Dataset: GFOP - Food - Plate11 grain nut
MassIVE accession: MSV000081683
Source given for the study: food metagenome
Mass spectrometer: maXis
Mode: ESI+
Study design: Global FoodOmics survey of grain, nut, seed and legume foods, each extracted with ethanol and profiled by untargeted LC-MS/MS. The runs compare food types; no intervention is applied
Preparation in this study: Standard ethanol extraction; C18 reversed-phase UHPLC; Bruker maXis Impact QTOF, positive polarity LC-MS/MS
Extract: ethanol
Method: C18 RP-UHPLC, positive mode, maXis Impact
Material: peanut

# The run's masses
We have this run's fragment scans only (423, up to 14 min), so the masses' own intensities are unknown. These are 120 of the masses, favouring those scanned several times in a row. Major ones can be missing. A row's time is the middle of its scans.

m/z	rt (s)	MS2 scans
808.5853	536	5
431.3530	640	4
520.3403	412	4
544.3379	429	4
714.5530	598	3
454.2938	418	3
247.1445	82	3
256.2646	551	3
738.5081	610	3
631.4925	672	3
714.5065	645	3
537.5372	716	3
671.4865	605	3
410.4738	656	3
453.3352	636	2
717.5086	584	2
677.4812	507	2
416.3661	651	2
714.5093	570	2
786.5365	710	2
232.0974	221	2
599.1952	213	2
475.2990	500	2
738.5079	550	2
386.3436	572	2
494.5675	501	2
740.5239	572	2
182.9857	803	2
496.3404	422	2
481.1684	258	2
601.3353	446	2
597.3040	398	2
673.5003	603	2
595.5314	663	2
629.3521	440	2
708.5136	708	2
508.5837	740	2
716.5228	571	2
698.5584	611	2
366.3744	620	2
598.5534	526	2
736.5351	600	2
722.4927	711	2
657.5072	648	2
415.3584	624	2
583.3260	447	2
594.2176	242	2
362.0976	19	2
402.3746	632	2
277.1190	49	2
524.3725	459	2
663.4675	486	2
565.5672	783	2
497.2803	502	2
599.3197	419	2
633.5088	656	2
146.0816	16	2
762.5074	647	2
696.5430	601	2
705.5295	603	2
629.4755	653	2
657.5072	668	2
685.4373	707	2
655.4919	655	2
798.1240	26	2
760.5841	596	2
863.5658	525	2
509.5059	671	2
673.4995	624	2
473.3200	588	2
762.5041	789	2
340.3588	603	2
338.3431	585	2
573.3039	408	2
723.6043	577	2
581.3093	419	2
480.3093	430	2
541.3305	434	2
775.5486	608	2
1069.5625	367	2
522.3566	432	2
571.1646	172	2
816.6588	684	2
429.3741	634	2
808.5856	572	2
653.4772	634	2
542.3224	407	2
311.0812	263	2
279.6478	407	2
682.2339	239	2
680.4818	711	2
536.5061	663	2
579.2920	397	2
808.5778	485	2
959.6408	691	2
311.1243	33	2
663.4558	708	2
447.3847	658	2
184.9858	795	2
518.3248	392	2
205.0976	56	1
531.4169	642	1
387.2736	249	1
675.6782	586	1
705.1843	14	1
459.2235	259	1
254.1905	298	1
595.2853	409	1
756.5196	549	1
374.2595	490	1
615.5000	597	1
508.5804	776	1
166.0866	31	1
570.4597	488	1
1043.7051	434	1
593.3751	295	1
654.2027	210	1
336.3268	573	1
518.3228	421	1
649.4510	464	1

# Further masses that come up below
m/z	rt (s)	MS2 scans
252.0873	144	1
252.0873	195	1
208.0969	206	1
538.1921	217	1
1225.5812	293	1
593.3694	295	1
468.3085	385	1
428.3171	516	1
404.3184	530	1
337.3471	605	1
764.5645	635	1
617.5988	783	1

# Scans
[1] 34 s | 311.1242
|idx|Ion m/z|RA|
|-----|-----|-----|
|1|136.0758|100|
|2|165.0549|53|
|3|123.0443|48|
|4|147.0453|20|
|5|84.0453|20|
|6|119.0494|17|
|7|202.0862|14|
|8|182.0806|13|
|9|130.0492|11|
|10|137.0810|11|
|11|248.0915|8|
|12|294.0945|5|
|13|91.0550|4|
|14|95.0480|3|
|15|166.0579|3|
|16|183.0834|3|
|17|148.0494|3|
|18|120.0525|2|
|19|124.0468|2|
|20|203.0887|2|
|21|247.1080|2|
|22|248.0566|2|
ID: [M+H]+, C14H18N2O6, NC(CCC(=O)NC(Cc1ccc(O)cc1)C(=O)O)C(=O)O, Glutamyltyrosine [level 2]. Class: Organic acids and derivatives > Carboxylic acids and derivatives.

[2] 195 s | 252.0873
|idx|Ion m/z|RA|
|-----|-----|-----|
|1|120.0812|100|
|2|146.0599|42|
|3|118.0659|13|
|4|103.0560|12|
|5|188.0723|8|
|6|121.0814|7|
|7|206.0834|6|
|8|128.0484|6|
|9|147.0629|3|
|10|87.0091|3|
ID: Tentatively n-carboxyacetyl-d-phenylalanine, O=C(O)CC(=O)NC(Cc1ccccc1)C(=O)O (C12H13NO5, [M+H]+).
Structure candidates for C12H13NO5 [M+H]+, most likely first:
- 0.52 n-carboxyacetyl-d-phenylalanine, O=C(O)CC(=O)NC(Cc1ccccc1)C(=O)O
- 0.48 not listed

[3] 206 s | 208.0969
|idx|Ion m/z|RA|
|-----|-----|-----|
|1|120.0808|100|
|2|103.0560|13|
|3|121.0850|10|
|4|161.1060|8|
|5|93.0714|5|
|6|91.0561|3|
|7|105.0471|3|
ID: Neutral formula C11H13NO3 ([M+H]+); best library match N-acetylphenylalanine, SMILES c1cccc(CC(NC(C)=O)C(=O)O)c1. Compound class: Organic acids and derivatives > Carboxylic acids and derivatives.

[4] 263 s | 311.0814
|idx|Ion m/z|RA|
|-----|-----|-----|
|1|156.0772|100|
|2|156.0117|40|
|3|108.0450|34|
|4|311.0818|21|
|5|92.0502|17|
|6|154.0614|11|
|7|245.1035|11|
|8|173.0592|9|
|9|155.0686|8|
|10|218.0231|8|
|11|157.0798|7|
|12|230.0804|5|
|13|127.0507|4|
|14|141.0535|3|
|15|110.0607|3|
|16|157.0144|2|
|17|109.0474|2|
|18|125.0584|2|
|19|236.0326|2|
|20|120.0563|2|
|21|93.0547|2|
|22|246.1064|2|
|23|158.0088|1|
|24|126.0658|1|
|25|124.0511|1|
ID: Likely Sulfadimethoxine, COc1cc(NS(=O)(=O)c2ccc(N)cc2)nc(OC)n1 (C12H14N4O4S, [M+H]+). Class: Benzene and substituted derivatives.
Structure candidates for C12H14N4O4S [M+H]+, most likely first:
- 0.79 Sulfadimethoxine, COc1cc(NS(=O)(=O)c2ccc(N)cc2)nc(OC)n1
- 0.09 sulphamoprine, COc1cc(OC)nc(NS(=O)(=O)c2ccc(N)cc2)n1
- 0.05 Sulfadoxine, COc1ncnc(NS(=O)(=O)c2ccc(N)cc2)c1OC
- 0.07 not listed

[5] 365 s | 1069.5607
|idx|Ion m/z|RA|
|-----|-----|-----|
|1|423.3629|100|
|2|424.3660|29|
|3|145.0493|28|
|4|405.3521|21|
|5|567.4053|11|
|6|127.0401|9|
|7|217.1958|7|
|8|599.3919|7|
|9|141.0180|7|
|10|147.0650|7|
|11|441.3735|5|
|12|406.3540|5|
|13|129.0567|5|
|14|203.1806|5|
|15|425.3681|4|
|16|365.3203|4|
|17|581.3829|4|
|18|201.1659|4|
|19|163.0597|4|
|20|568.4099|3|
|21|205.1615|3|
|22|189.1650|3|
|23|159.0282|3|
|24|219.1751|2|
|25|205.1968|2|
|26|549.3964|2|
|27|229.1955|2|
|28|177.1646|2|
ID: Likely Soyasaponin bg, CC1=C(O)C(=O)CC(OC2CC(C)(C)CC3C4=CCC5C6(C)CCC(OC7OC(C(=O)O)C(O)C(O)C7OC7OC(CO)C(O)C(O)C7OC7OC(C)C(O)C(O)C7O)C(C)(CO)C6CCC5(C)C4(C)CCC23C)O1 or a close isomer (C54H84O21, [M+H]+).

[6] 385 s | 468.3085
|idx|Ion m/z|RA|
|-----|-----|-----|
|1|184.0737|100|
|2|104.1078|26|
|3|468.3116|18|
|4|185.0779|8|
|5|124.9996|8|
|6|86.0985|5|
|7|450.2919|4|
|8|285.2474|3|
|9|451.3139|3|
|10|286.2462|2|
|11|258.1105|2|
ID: Fragments are those of a lysophosphatidylcholine. Mass fits LPC 14:0, C22H46NO7P, as [M+H]+.

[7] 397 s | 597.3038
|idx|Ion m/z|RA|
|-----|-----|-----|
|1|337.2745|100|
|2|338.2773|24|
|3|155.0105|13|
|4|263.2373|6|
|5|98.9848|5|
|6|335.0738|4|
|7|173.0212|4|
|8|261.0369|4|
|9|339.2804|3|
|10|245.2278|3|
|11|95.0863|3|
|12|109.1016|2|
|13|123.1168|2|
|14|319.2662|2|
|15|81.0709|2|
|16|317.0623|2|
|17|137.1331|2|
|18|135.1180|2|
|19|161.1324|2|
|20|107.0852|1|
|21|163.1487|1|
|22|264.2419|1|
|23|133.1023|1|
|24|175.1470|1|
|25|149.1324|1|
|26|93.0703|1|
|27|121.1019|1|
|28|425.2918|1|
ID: Assigned product ions: 337.2745 C21H37O3+, 335.0738 C9H20O11P+, 263.2373 C18H31O+, 173.0212 C3H10O6P+, 155.0105 C3H8O5P+, 98.9848 H4O4P+. A weak lead: LPI 18:2, C27H49O12P, [M+H]+.

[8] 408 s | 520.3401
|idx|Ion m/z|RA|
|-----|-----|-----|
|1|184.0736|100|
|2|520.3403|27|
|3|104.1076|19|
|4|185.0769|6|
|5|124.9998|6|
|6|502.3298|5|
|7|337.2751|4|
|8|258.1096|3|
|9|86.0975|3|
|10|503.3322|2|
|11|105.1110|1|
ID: Level 3: LPC 18:2 | C26H50NO7P | [M+H]+.

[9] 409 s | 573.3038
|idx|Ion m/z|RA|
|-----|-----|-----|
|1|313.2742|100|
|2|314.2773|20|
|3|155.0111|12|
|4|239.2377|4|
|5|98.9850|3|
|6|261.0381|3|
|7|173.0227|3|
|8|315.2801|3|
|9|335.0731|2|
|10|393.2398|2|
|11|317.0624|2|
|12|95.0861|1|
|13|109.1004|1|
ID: Likely the lipid LPI 16:0 (C25H49O12P, [M+H]+).

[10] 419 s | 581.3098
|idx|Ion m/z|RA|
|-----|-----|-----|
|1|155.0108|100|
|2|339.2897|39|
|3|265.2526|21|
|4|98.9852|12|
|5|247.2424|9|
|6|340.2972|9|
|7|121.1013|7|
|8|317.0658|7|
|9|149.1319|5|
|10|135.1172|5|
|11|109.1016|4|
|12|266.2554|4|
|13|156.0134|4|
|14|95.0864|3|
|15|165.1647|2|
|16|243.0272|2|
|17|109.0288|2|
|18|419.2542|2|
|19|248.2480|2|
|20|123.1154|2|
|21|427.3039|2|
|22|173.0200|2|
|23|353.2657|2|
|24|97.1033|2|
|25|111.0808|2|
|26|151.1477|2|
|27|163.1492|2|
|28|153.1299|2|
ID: Assigned product ions: 339.2897 C21H39O3+, 155.0108 C3H8O5P+. A weak lead: LPI 18:1, C27H51O12P, [M+H-H2O]+.

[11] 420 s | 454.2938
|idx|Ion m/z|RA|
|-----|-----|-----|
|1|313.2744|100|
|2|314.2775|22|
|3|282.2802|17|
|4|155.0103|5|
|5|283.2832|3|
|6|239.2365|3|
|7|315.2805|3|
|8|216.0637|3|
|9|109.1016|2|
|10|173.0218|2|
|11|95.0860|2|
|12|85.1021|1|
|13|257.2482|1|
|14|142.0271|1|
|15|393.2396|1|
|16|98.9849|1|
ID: [M+H]+ of LPE 16:0, C21H44NO7P (rule-based lipid annotation).

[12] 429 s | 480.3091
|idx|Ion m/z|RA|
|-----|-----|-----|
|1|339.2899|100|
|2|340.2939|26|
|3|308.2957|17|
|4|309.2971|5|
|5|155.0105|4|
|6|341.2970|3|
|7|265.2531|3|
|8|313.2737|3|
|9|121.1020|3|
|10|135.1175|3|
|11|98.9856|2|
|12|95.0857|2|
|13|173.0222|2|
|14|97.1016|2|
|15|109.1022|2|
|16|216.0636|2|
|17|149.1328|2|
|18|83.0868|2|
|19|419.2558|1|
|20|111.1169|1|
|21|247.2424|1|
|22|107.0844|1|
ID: Fragment formulas: 339.2899 C21H39O3+, 308.2957 C20H38NO+, 155.0105 C3H8O5P+. Lipid: LPE 18:1 (C23H46NO7P, [M+H]+). Double-bond position and branching are not determined.

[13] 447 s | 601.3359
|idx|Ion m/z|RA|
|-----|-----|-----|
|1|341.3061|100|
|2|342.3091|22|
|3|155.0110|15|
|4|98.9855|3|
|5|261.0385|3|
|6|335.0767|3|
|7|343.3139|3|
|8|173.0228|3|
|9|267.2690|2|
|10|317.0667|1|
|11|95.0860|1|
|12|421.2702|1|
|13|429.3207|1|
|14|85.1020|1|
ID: Likely the lipid LPI 18:0 (C27H53O12P, [M+H]+).

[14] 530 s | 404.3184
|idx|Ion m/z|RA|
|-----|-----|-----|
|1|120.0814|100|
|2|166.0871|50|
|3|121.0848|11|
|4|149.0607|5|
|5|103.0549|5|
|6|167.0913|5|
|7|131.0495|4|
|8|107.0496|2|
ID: Fragment formulas: 166.0871 C9H12NO2+, 149.0607 C9H9O2+, 120.0814 C8H10N+. [M+H]+ of Phe-C16:0 (C25H41NO3); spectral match. C(CCCCCCC)CCCCCCCC(=O)NC(Cc1ccccc1)C(=O)O Ambiguous: FA 16:0 amide of phenylalanine fits too.

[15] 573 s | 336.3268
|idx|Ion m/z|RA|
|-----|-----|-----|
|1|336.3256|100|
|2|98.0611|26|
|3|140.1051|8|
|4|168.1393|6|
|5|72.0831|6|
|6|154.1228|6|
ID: Likely the lipid FA 18:1 amide of pyrrolidine (C22H41NO, [M+H]+).

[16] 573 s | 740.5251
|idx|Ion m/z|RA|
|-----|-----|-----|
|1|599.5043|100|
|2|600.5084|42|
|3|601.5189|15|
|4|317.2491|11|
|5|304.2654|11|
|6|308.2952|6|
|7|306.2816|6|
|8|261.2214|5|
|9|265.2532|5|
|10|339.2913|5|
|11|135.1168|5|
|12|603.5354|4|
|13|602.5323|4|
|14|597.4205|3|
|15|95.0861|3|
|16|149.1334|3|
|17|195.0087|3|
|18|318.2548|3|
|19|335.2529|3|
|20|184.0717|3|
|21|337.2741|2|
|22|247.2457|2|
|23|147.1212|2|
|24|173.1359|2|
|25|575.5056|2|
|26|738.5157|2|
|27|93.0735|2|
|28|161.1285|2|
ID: Peaks explained: 601.5189 C39H69O4+, 599.5043 C39H67O4+, 317.2491 C21H33O2+, 308.2952 C20H38NO+, 304.2654 C20H34NO+, 261.2214 C18H29O+. Lipid: PE 36:4 (C41H74NO8P, [M+H]+). Only the total of carbons and double bonds is known.

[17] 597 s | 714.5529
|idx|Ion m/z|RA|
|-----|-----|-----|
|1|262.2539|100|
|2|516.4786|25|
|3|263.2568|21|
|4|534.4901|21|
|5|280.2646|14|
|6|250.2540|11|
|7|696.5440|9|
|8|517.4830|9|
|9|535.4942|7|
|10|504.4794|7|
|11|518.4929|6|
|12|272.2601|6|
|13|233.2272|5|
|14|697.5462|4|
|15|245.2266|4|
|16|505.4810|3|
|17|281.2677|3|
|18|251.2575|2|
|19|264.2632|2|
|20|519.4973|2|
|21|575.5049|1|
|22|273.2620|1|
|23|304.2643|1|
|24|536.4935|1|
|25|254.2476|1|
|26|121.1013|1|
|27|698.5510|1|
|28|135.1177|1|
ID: A weak lead: HexCer 34:2;O3, C40H75NO9, [M+H]+.

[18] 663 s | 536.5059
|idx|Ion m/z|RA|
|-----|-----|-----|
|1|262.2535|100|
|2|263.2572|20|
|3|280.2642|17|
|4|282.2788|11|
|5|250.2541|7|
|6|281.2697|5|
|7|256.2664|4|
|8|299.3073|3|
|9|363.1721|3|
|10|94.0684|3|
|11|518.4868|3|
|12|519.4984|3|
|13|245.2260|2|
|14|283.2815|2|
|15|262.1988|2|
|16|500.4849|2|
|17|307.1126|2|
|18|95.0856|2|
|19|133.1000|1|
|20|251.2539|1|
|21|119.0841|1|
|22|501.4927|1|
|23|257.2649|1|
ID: A weak lead: Cer 34:2;O2, C34H65NO3, [M+H]+.

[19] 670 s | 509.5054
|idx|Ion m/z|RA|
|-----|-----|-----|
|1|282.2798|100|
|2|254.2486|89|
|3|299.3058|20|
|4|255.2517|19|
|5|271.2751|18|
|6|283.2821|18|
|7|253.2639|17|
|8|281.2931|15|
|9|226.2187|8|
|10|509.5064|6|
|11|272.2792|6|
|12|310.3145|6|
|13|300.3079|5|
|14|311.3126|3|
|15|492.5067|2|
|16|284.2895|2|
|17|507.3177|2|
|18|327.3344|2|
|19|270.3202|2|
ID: Fragment formulas: 299.3058 C18H39N2O+, 282.2798 C18H36NO+, 271.2751 C16H35N2O+, 254.2486 C16H32NO+, 253.2639 C16H33N2+. Tentatively N-[2-(tetradecanoylamino)ethyl]hexadecanamide, CCCCCCCCCCCCCCCC(=O)NCCNC(=O)CCCCCCCCCCCCC or a related isomer (C32H64N2O2, [M+H]+). Class: Fatty Acyls.

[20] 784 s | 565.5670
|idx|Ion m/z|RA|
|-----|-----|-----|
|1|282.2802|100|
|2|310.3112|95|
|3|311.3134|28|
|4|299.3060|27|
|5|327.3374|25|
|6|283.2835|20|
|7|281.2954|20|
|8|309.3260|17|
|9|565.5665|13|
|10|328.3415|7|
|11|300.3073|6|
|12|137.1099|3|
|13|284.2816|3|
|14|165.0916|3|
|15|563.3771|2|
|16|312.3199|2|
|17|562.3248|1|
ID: Likely N-[2-(hexadecanoylamino)ethyl]octadecanamide, CCCCCCCCCCCCCCCCCC(=O)NCCNC(=O)CCCCCCCCCCCCCCC or a close isomer (C36H72N2O2, [M+H]+). Class: Fatty Acyls.

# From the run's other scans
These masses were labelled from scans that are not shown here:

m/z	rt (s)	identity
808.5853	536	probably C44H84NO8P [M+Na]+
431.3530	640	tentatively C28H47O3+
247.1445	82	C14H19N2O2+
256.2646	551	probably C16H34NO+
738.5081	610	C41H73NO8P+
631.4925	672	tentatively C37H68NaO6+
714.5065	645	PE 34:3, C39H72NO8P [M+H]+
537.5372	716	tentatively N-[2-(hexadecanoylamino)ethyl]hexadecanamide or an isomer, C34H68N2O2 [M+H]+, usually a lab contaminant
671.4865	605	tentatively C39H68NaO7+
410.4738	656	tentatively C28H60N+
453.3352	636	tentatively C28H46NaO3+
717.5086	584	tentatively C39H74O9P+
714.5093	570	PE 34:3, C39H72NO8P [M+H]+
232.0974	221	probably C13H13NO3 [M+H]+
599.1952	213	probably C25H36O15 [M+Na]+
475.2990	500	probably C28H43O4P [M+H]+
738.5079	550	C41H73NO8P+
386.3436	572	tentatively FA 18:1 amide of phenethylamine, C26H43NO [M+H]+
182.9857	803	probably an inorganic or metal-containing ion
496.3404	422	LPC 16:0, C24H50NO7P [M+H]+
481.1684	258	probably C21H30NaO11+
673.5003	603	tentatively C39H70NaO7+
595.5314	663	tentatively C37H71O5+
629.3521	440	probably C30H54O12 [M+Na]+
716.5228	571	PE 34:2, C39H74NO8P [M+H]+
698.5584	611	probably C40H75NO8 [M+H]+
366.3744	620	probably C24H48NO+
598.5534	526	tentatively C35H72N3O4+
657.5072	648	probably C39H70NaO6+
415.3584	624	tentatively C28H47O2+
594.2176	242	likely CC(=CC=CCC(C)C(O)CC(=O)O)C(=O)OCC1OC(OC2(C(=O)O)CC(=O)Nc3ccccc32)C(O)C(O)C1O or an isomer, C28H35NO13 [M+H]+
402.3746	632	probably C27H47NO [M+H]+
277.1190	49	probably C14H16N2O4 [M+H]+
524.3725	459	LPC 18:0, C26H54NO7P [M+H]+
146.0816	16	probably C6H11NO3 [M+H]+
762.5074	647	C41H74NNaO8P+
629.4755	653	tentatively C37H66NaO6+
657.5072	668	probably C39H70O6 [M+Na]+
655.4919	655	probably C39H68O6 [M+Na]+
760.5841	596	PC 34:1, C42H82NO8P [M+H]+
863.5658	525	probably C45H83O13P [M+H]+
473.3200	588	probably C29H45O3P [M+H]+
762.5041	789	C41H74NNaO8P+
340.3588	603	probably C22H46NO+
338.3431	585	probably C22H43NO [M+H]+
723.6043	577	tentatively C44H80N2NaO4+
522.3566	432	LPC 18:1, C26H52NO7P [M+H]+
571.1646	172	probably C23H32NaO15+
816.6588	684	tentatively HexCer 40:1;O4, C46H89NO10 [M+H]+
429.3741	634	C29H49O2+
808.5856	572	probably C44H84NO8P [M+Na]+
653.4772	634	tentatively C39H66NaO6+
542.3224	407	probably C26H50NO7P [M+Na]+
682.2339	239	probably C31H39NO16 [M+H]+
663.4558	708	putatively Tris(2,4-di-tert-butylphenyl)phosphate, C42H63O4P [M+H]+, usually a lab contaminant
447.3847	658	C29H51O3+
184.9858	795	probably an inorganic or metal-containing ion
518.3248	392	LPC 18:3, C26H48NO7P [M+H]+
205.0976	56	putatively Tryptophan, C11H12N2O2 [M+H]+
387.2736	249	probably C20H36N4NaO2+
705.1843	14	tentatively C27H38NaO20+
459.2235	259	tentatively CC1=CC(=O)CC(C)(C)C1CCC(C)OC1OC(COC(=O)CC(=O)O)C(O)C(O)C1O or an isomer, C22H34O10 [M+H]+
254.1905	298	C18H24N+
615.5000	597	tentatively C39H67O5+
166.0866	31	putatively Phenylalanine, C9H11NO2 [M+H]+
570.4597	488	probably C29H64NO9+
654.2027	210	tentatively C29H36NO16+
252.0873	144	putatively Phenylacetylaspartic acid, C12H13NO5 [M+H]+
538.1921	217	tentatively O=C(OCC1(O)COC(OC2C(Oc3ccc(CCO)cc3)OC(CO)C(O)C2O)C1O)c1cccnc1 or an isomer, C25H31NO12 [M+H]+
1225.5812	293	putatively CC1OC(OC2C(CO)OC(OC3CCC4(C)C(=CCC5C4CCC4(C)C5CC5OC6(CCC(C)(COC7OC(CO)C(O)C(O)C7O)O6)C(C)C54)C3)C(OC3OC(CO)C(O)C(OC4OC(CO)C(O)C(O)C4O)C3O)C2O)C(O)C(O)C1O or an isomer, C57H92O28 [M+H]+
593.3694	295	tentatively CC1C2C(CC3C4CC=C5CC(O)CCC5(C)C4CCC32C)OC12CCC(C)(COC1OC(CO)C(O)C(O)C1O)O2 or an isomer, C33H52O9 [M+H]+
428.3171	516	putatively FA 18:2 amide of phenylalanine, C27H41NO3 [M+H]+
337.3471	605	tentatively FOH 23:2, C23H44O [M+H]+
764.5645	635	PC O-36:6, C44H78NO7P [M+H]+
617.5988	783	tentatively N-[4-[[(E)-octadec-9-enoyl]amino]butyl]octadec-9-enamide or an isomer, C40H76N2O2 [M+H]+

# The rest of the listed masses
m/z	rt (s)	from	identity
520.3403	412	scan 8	LPC 18:2, C26H50NO7P [M+H]+
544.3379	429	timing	probably [M+Na]+ of the molecule that gives 522.3566 (LPC 18:1)
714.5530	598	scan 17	tentatively HexCer 34:2;O3, C40H75NO9 [M+H]+
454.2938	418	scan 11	LPE 16:0, C21H44NO7P [M+H]+
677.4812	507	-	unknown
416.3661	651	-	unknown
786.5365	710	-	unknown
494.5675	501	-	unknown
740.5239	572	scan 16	PE 36:4, C41H74NO8P [M+H]+
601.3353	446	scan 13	likely LPI 18:0, C27H53O12P [M+H]+
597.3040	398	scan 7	tentatively LPI 18:2, C27H49O12P [M+H]+
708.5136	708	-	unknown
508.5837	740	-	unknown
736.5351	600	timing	probably [M+Na]+ of the molecule that gives 714.5530 (tentatively HexCer 34:2;O3)
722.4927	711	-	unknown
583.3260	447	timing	probably [M+H-H2O]+ of the molecule that gives 601.3353 (likely LPI 18:0)
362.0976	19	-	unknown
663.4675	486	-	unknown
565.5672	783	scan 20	likely N-[2-(hexadecanoylamino)ethyl]octadecanamide or an isomer, C36H72N2O2 [M+H]+, usually a lab contaminant
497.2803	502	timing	probably [M+Na]+ of the molecule that gives 475.2990 (C28H43O4P)
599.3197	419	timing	probably [M+H]+ of the molecule that gives 581.3093 (tentatively LPI 18:1)
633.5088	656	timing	probably [M+H]+ of the molecule that gives 655.4919 (C39H68O6)
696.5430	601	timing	probably [M+H-H2O]+ of the molecule that gives 714.5530 (tentatively HexCer 34:2;O3)
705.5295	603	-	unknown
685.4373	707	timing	probably [M+Na]+ of the molecule that gives 663.4558 (putatively Tris(2,4-di-tert-butylphenyl)phosphate), usually a lab contaminant
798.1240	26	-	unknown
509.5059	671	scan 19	tentatively N-[2-(tetradecanoylamino)ethyl]hexadecanamide or an isomer, C32H64N2O2 [M+H]+, usually a lab contaminant
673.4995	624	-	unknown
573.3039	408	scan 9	likely LPI 16:0, C25H49O12P [M+H]+
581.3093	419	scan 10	tentatively LPI 18:1, C27H51O12P [M+H-H2O]+
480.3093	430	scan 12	LPE 18:1, C23H46NO7P [M+H]+
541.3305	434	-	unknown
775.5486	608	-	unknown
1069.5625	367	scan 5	likely Soyasaponin bg or an isomer, C54H84O21 [M+H]+
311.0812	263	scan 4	likely Sulfadimethoxine, C12H14N4O4S [M+H]+, often an added standard
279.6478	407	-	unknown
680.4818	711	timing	probably [M+NH4]+ of the molecule that gives 663.4558 (putatively Tris(2,4-di-tert-butylphenyl)phosphate), usually a lab contaminant
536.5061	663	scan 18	tentatively Cer 34:2;O2, C34H65NO3 [M+H]+
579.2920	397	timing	probably [M+H-H2O]+ of the molecule that gives 597.3040 (tentatively LPI 18:2)
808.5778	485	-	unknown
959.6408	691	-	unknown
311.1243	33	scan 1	putatively Glutamyltyrosine, C14H18N2O6 [M+H]+
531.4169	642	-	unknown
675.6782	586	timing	probably [2M+H]+ of the molecule that gives 338.3431 (C22H43NO)
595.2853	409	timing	probably [M+Na]+ of the molecule that gives 573.3039 (likely LPI 16:0)
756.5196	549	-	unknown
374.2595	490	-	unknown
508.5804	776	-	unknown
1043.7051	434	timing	probably [2M+H]+ of the molecule that gives 522.3566 (LPC 18:1)
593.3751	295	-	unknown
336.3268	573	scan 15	likely FA 18:1 amide of pyrrolidine, C22H41NO [M+H]+, usually a lab contaminant
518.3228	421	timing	probably [M+Na]+ of the molecule that gives 496.3404 (LPC 16:0)
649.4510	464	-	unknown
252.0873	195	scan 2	tentatively n-carboxyacetyl-d-phenylalanine, C12H13NO5 [M+H]+
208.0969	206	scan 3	putatively N-acetylphenylalanine, C11H13NO3 [M+H]+
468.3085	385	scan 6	LPC 14:0, C22H46NO7P [M+H]+
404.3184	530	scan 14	putatively Phe-C16:0 or an isomer, C25H41NO3 [M+H]+

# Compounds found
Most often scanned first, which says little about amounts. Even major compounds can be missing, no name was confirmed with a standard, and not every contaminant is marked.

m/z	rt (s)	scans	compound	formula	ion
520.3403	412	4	LPC 18:2	C26H50NO7P	[M+H]+
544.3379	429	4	LPC 18:1	C26H52NO7P	probably [M+Na]+
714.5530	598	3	tentatively HexCer 34:2;O3	C40H75NO9	[M+H]+
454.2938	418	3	LPE 16:0	C21H44NO7P	[M+H]+
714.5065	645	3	PE 34:3	C39H72NO8P	[M+H]+
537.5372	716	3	tentatively N-[2-(hexadecanoylamino)ethyl]hexadecanamide or an isomer, usually a lab contaminant	C34H68N2O2	[M+H]+
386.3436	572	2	tentatively FA 18:1 amide of phenethylamine	C26H43NO	[M+H]+
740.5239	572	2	PE 36:4	C41H74NO8P	[M+H]+
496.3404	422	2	LPC 16:0	C24H50NO7P	[M+H]+
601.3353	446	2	likely LPI 18:0	C27H53O12P	[M+H]+
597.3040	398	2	tentatively LPI 18:2	C27H49O12P	[M+H]+
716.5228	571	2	PE 34:2	C39H74NO8P	[M+H]+
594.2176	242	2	likely CC(=CC=CCC(C)C(O)CC(=O)O)C(=O)OCC1OC(OC2(C(=O)O)CC(=O)Nc3ccccc32)C(O)C(O)C1O or an isomer	C28H35NO13	[M+H]+
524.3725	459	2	LPC 18:0	C26H54NO7P	[M+H]+
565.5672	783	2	likely N-[2-(hexadecanoylamino)ethyl]octadecanamide or an isomer, usually a lab contaminant	C36H72N2O2	[M+H]+
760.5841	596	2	PC 34:1	C42H82NO8P	[M+H]+
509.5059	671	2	tentatively N-[2-(tetradecanoylamino)ethyl]hexadecanamide or an isomer, usually a lab contaminant	C32H64N2O2	[M+H]+
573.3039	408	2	likely LPI 16:0	C25H49O12P	[M+H]+
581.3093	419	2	tentatively LPI 18:1	C27H51O12P	[M+H-H2O]+
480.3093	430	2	LPE 18:1	C23H46NO7P	[M+H]+
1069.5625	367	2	likely Soyasaponin bg or an isomer	C54H84O21	[M+H]+
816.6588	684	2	tentatively HexCer 40:1;O4	C46H89NO10	[M+H]+
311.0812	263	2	likely Sulfadimethoxine, often an added standard	C12H14N4O4S	[M+H]+
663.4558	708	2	putatively Tris(2,4-di-tert-butylphenyl)phosphate, usually a lab contaminant	C42H63O4P	[M+H]+
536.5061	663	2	tentatively Cer 34:2;O2	C34H65NO3	[M+H]+
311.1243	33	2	putatively Glutamyltyrosine	C14H18N2O6	[M+H]+
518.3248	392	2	LPC 18:3	C26H48NO7P	[M+H]+
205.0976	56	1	putatively Tryptophan	C11H12N2O2	[M+H]+
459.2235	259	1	tentatively CC1=CC(=O)CC(C)(C)C1CCC(C)OC1OC(COC(=O)CC(=O)O)C(O)C(O)C1O or an isomer	C22H34O10	[M+H]+
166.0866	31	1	putatively Phenylalanine	C9H11NO2	[M+H]+
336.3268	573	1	likely FA 18:1 amide of pyrrolidine, usually a lab contaminant	C22H41NO	[M+H]+
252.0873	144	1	putatively Phenylacetylaspartic acid	C12H13NO5	[M+H]+
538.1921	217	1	tentatively O=C(OCC1(O)COC(OC2C(Oc3ccc(CCO)cc3)OC(CO)C(O)C2O)C1O)c1cccnc1 or an isomer	C25H31NO12	[M+H]+
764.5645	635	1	PC O-36:6	C44H78NO7P	[M+H]+
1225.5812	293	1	putatively CC1OC(OC2C(CO)OC(OC3CCC4(C)C(=CCC5C4CCC4(C)C5CC5OC6(CCC(C)(COC7OC(CO)C(O)C(O)C7O)O6)C(C)C54)C3)C(OC3OC(CO)C(O)C(OC4OC(CO)C(O)C(O)C4O)C3O)C2O)C(O)C(O)C1O or an isomer	C57H92O28	[M+H]+
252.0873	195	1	tentatively n-carboxyacetyl-d-phenylalanine	C12H13NO5	[M+H]+
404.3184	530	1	putatively Phe-C16:0 or an isomer	C25H41NO3	[M+H]+
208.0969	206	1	putatively N-acetylphenylalanine	C11H13NO3	[M+H]+
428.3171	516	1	putatively FA 18:2 amide of phenylalanine	C27H41NO3	[M+H]+
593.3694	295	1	tentatively CC1C2C(CC3C4CC=C5CC(O)CCC5(C)C4CCC32C)OC12CCC(C)(COC1OC(CO)C(O)C(O)C1O)O2 or an isomer	C33H52O9	[M+H]+
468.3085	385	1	LPC 14:0	C22H46NO7P	[M+H]+
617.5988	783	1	tentatively N-[4-[[(E)-octadec-9-enoyl]amino]butyl]octadec-9-enamide or an isomer	C40H76N2O2	[M+H]+
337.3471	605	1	tentatively FOH 23:2	C23H44O	[M+H]+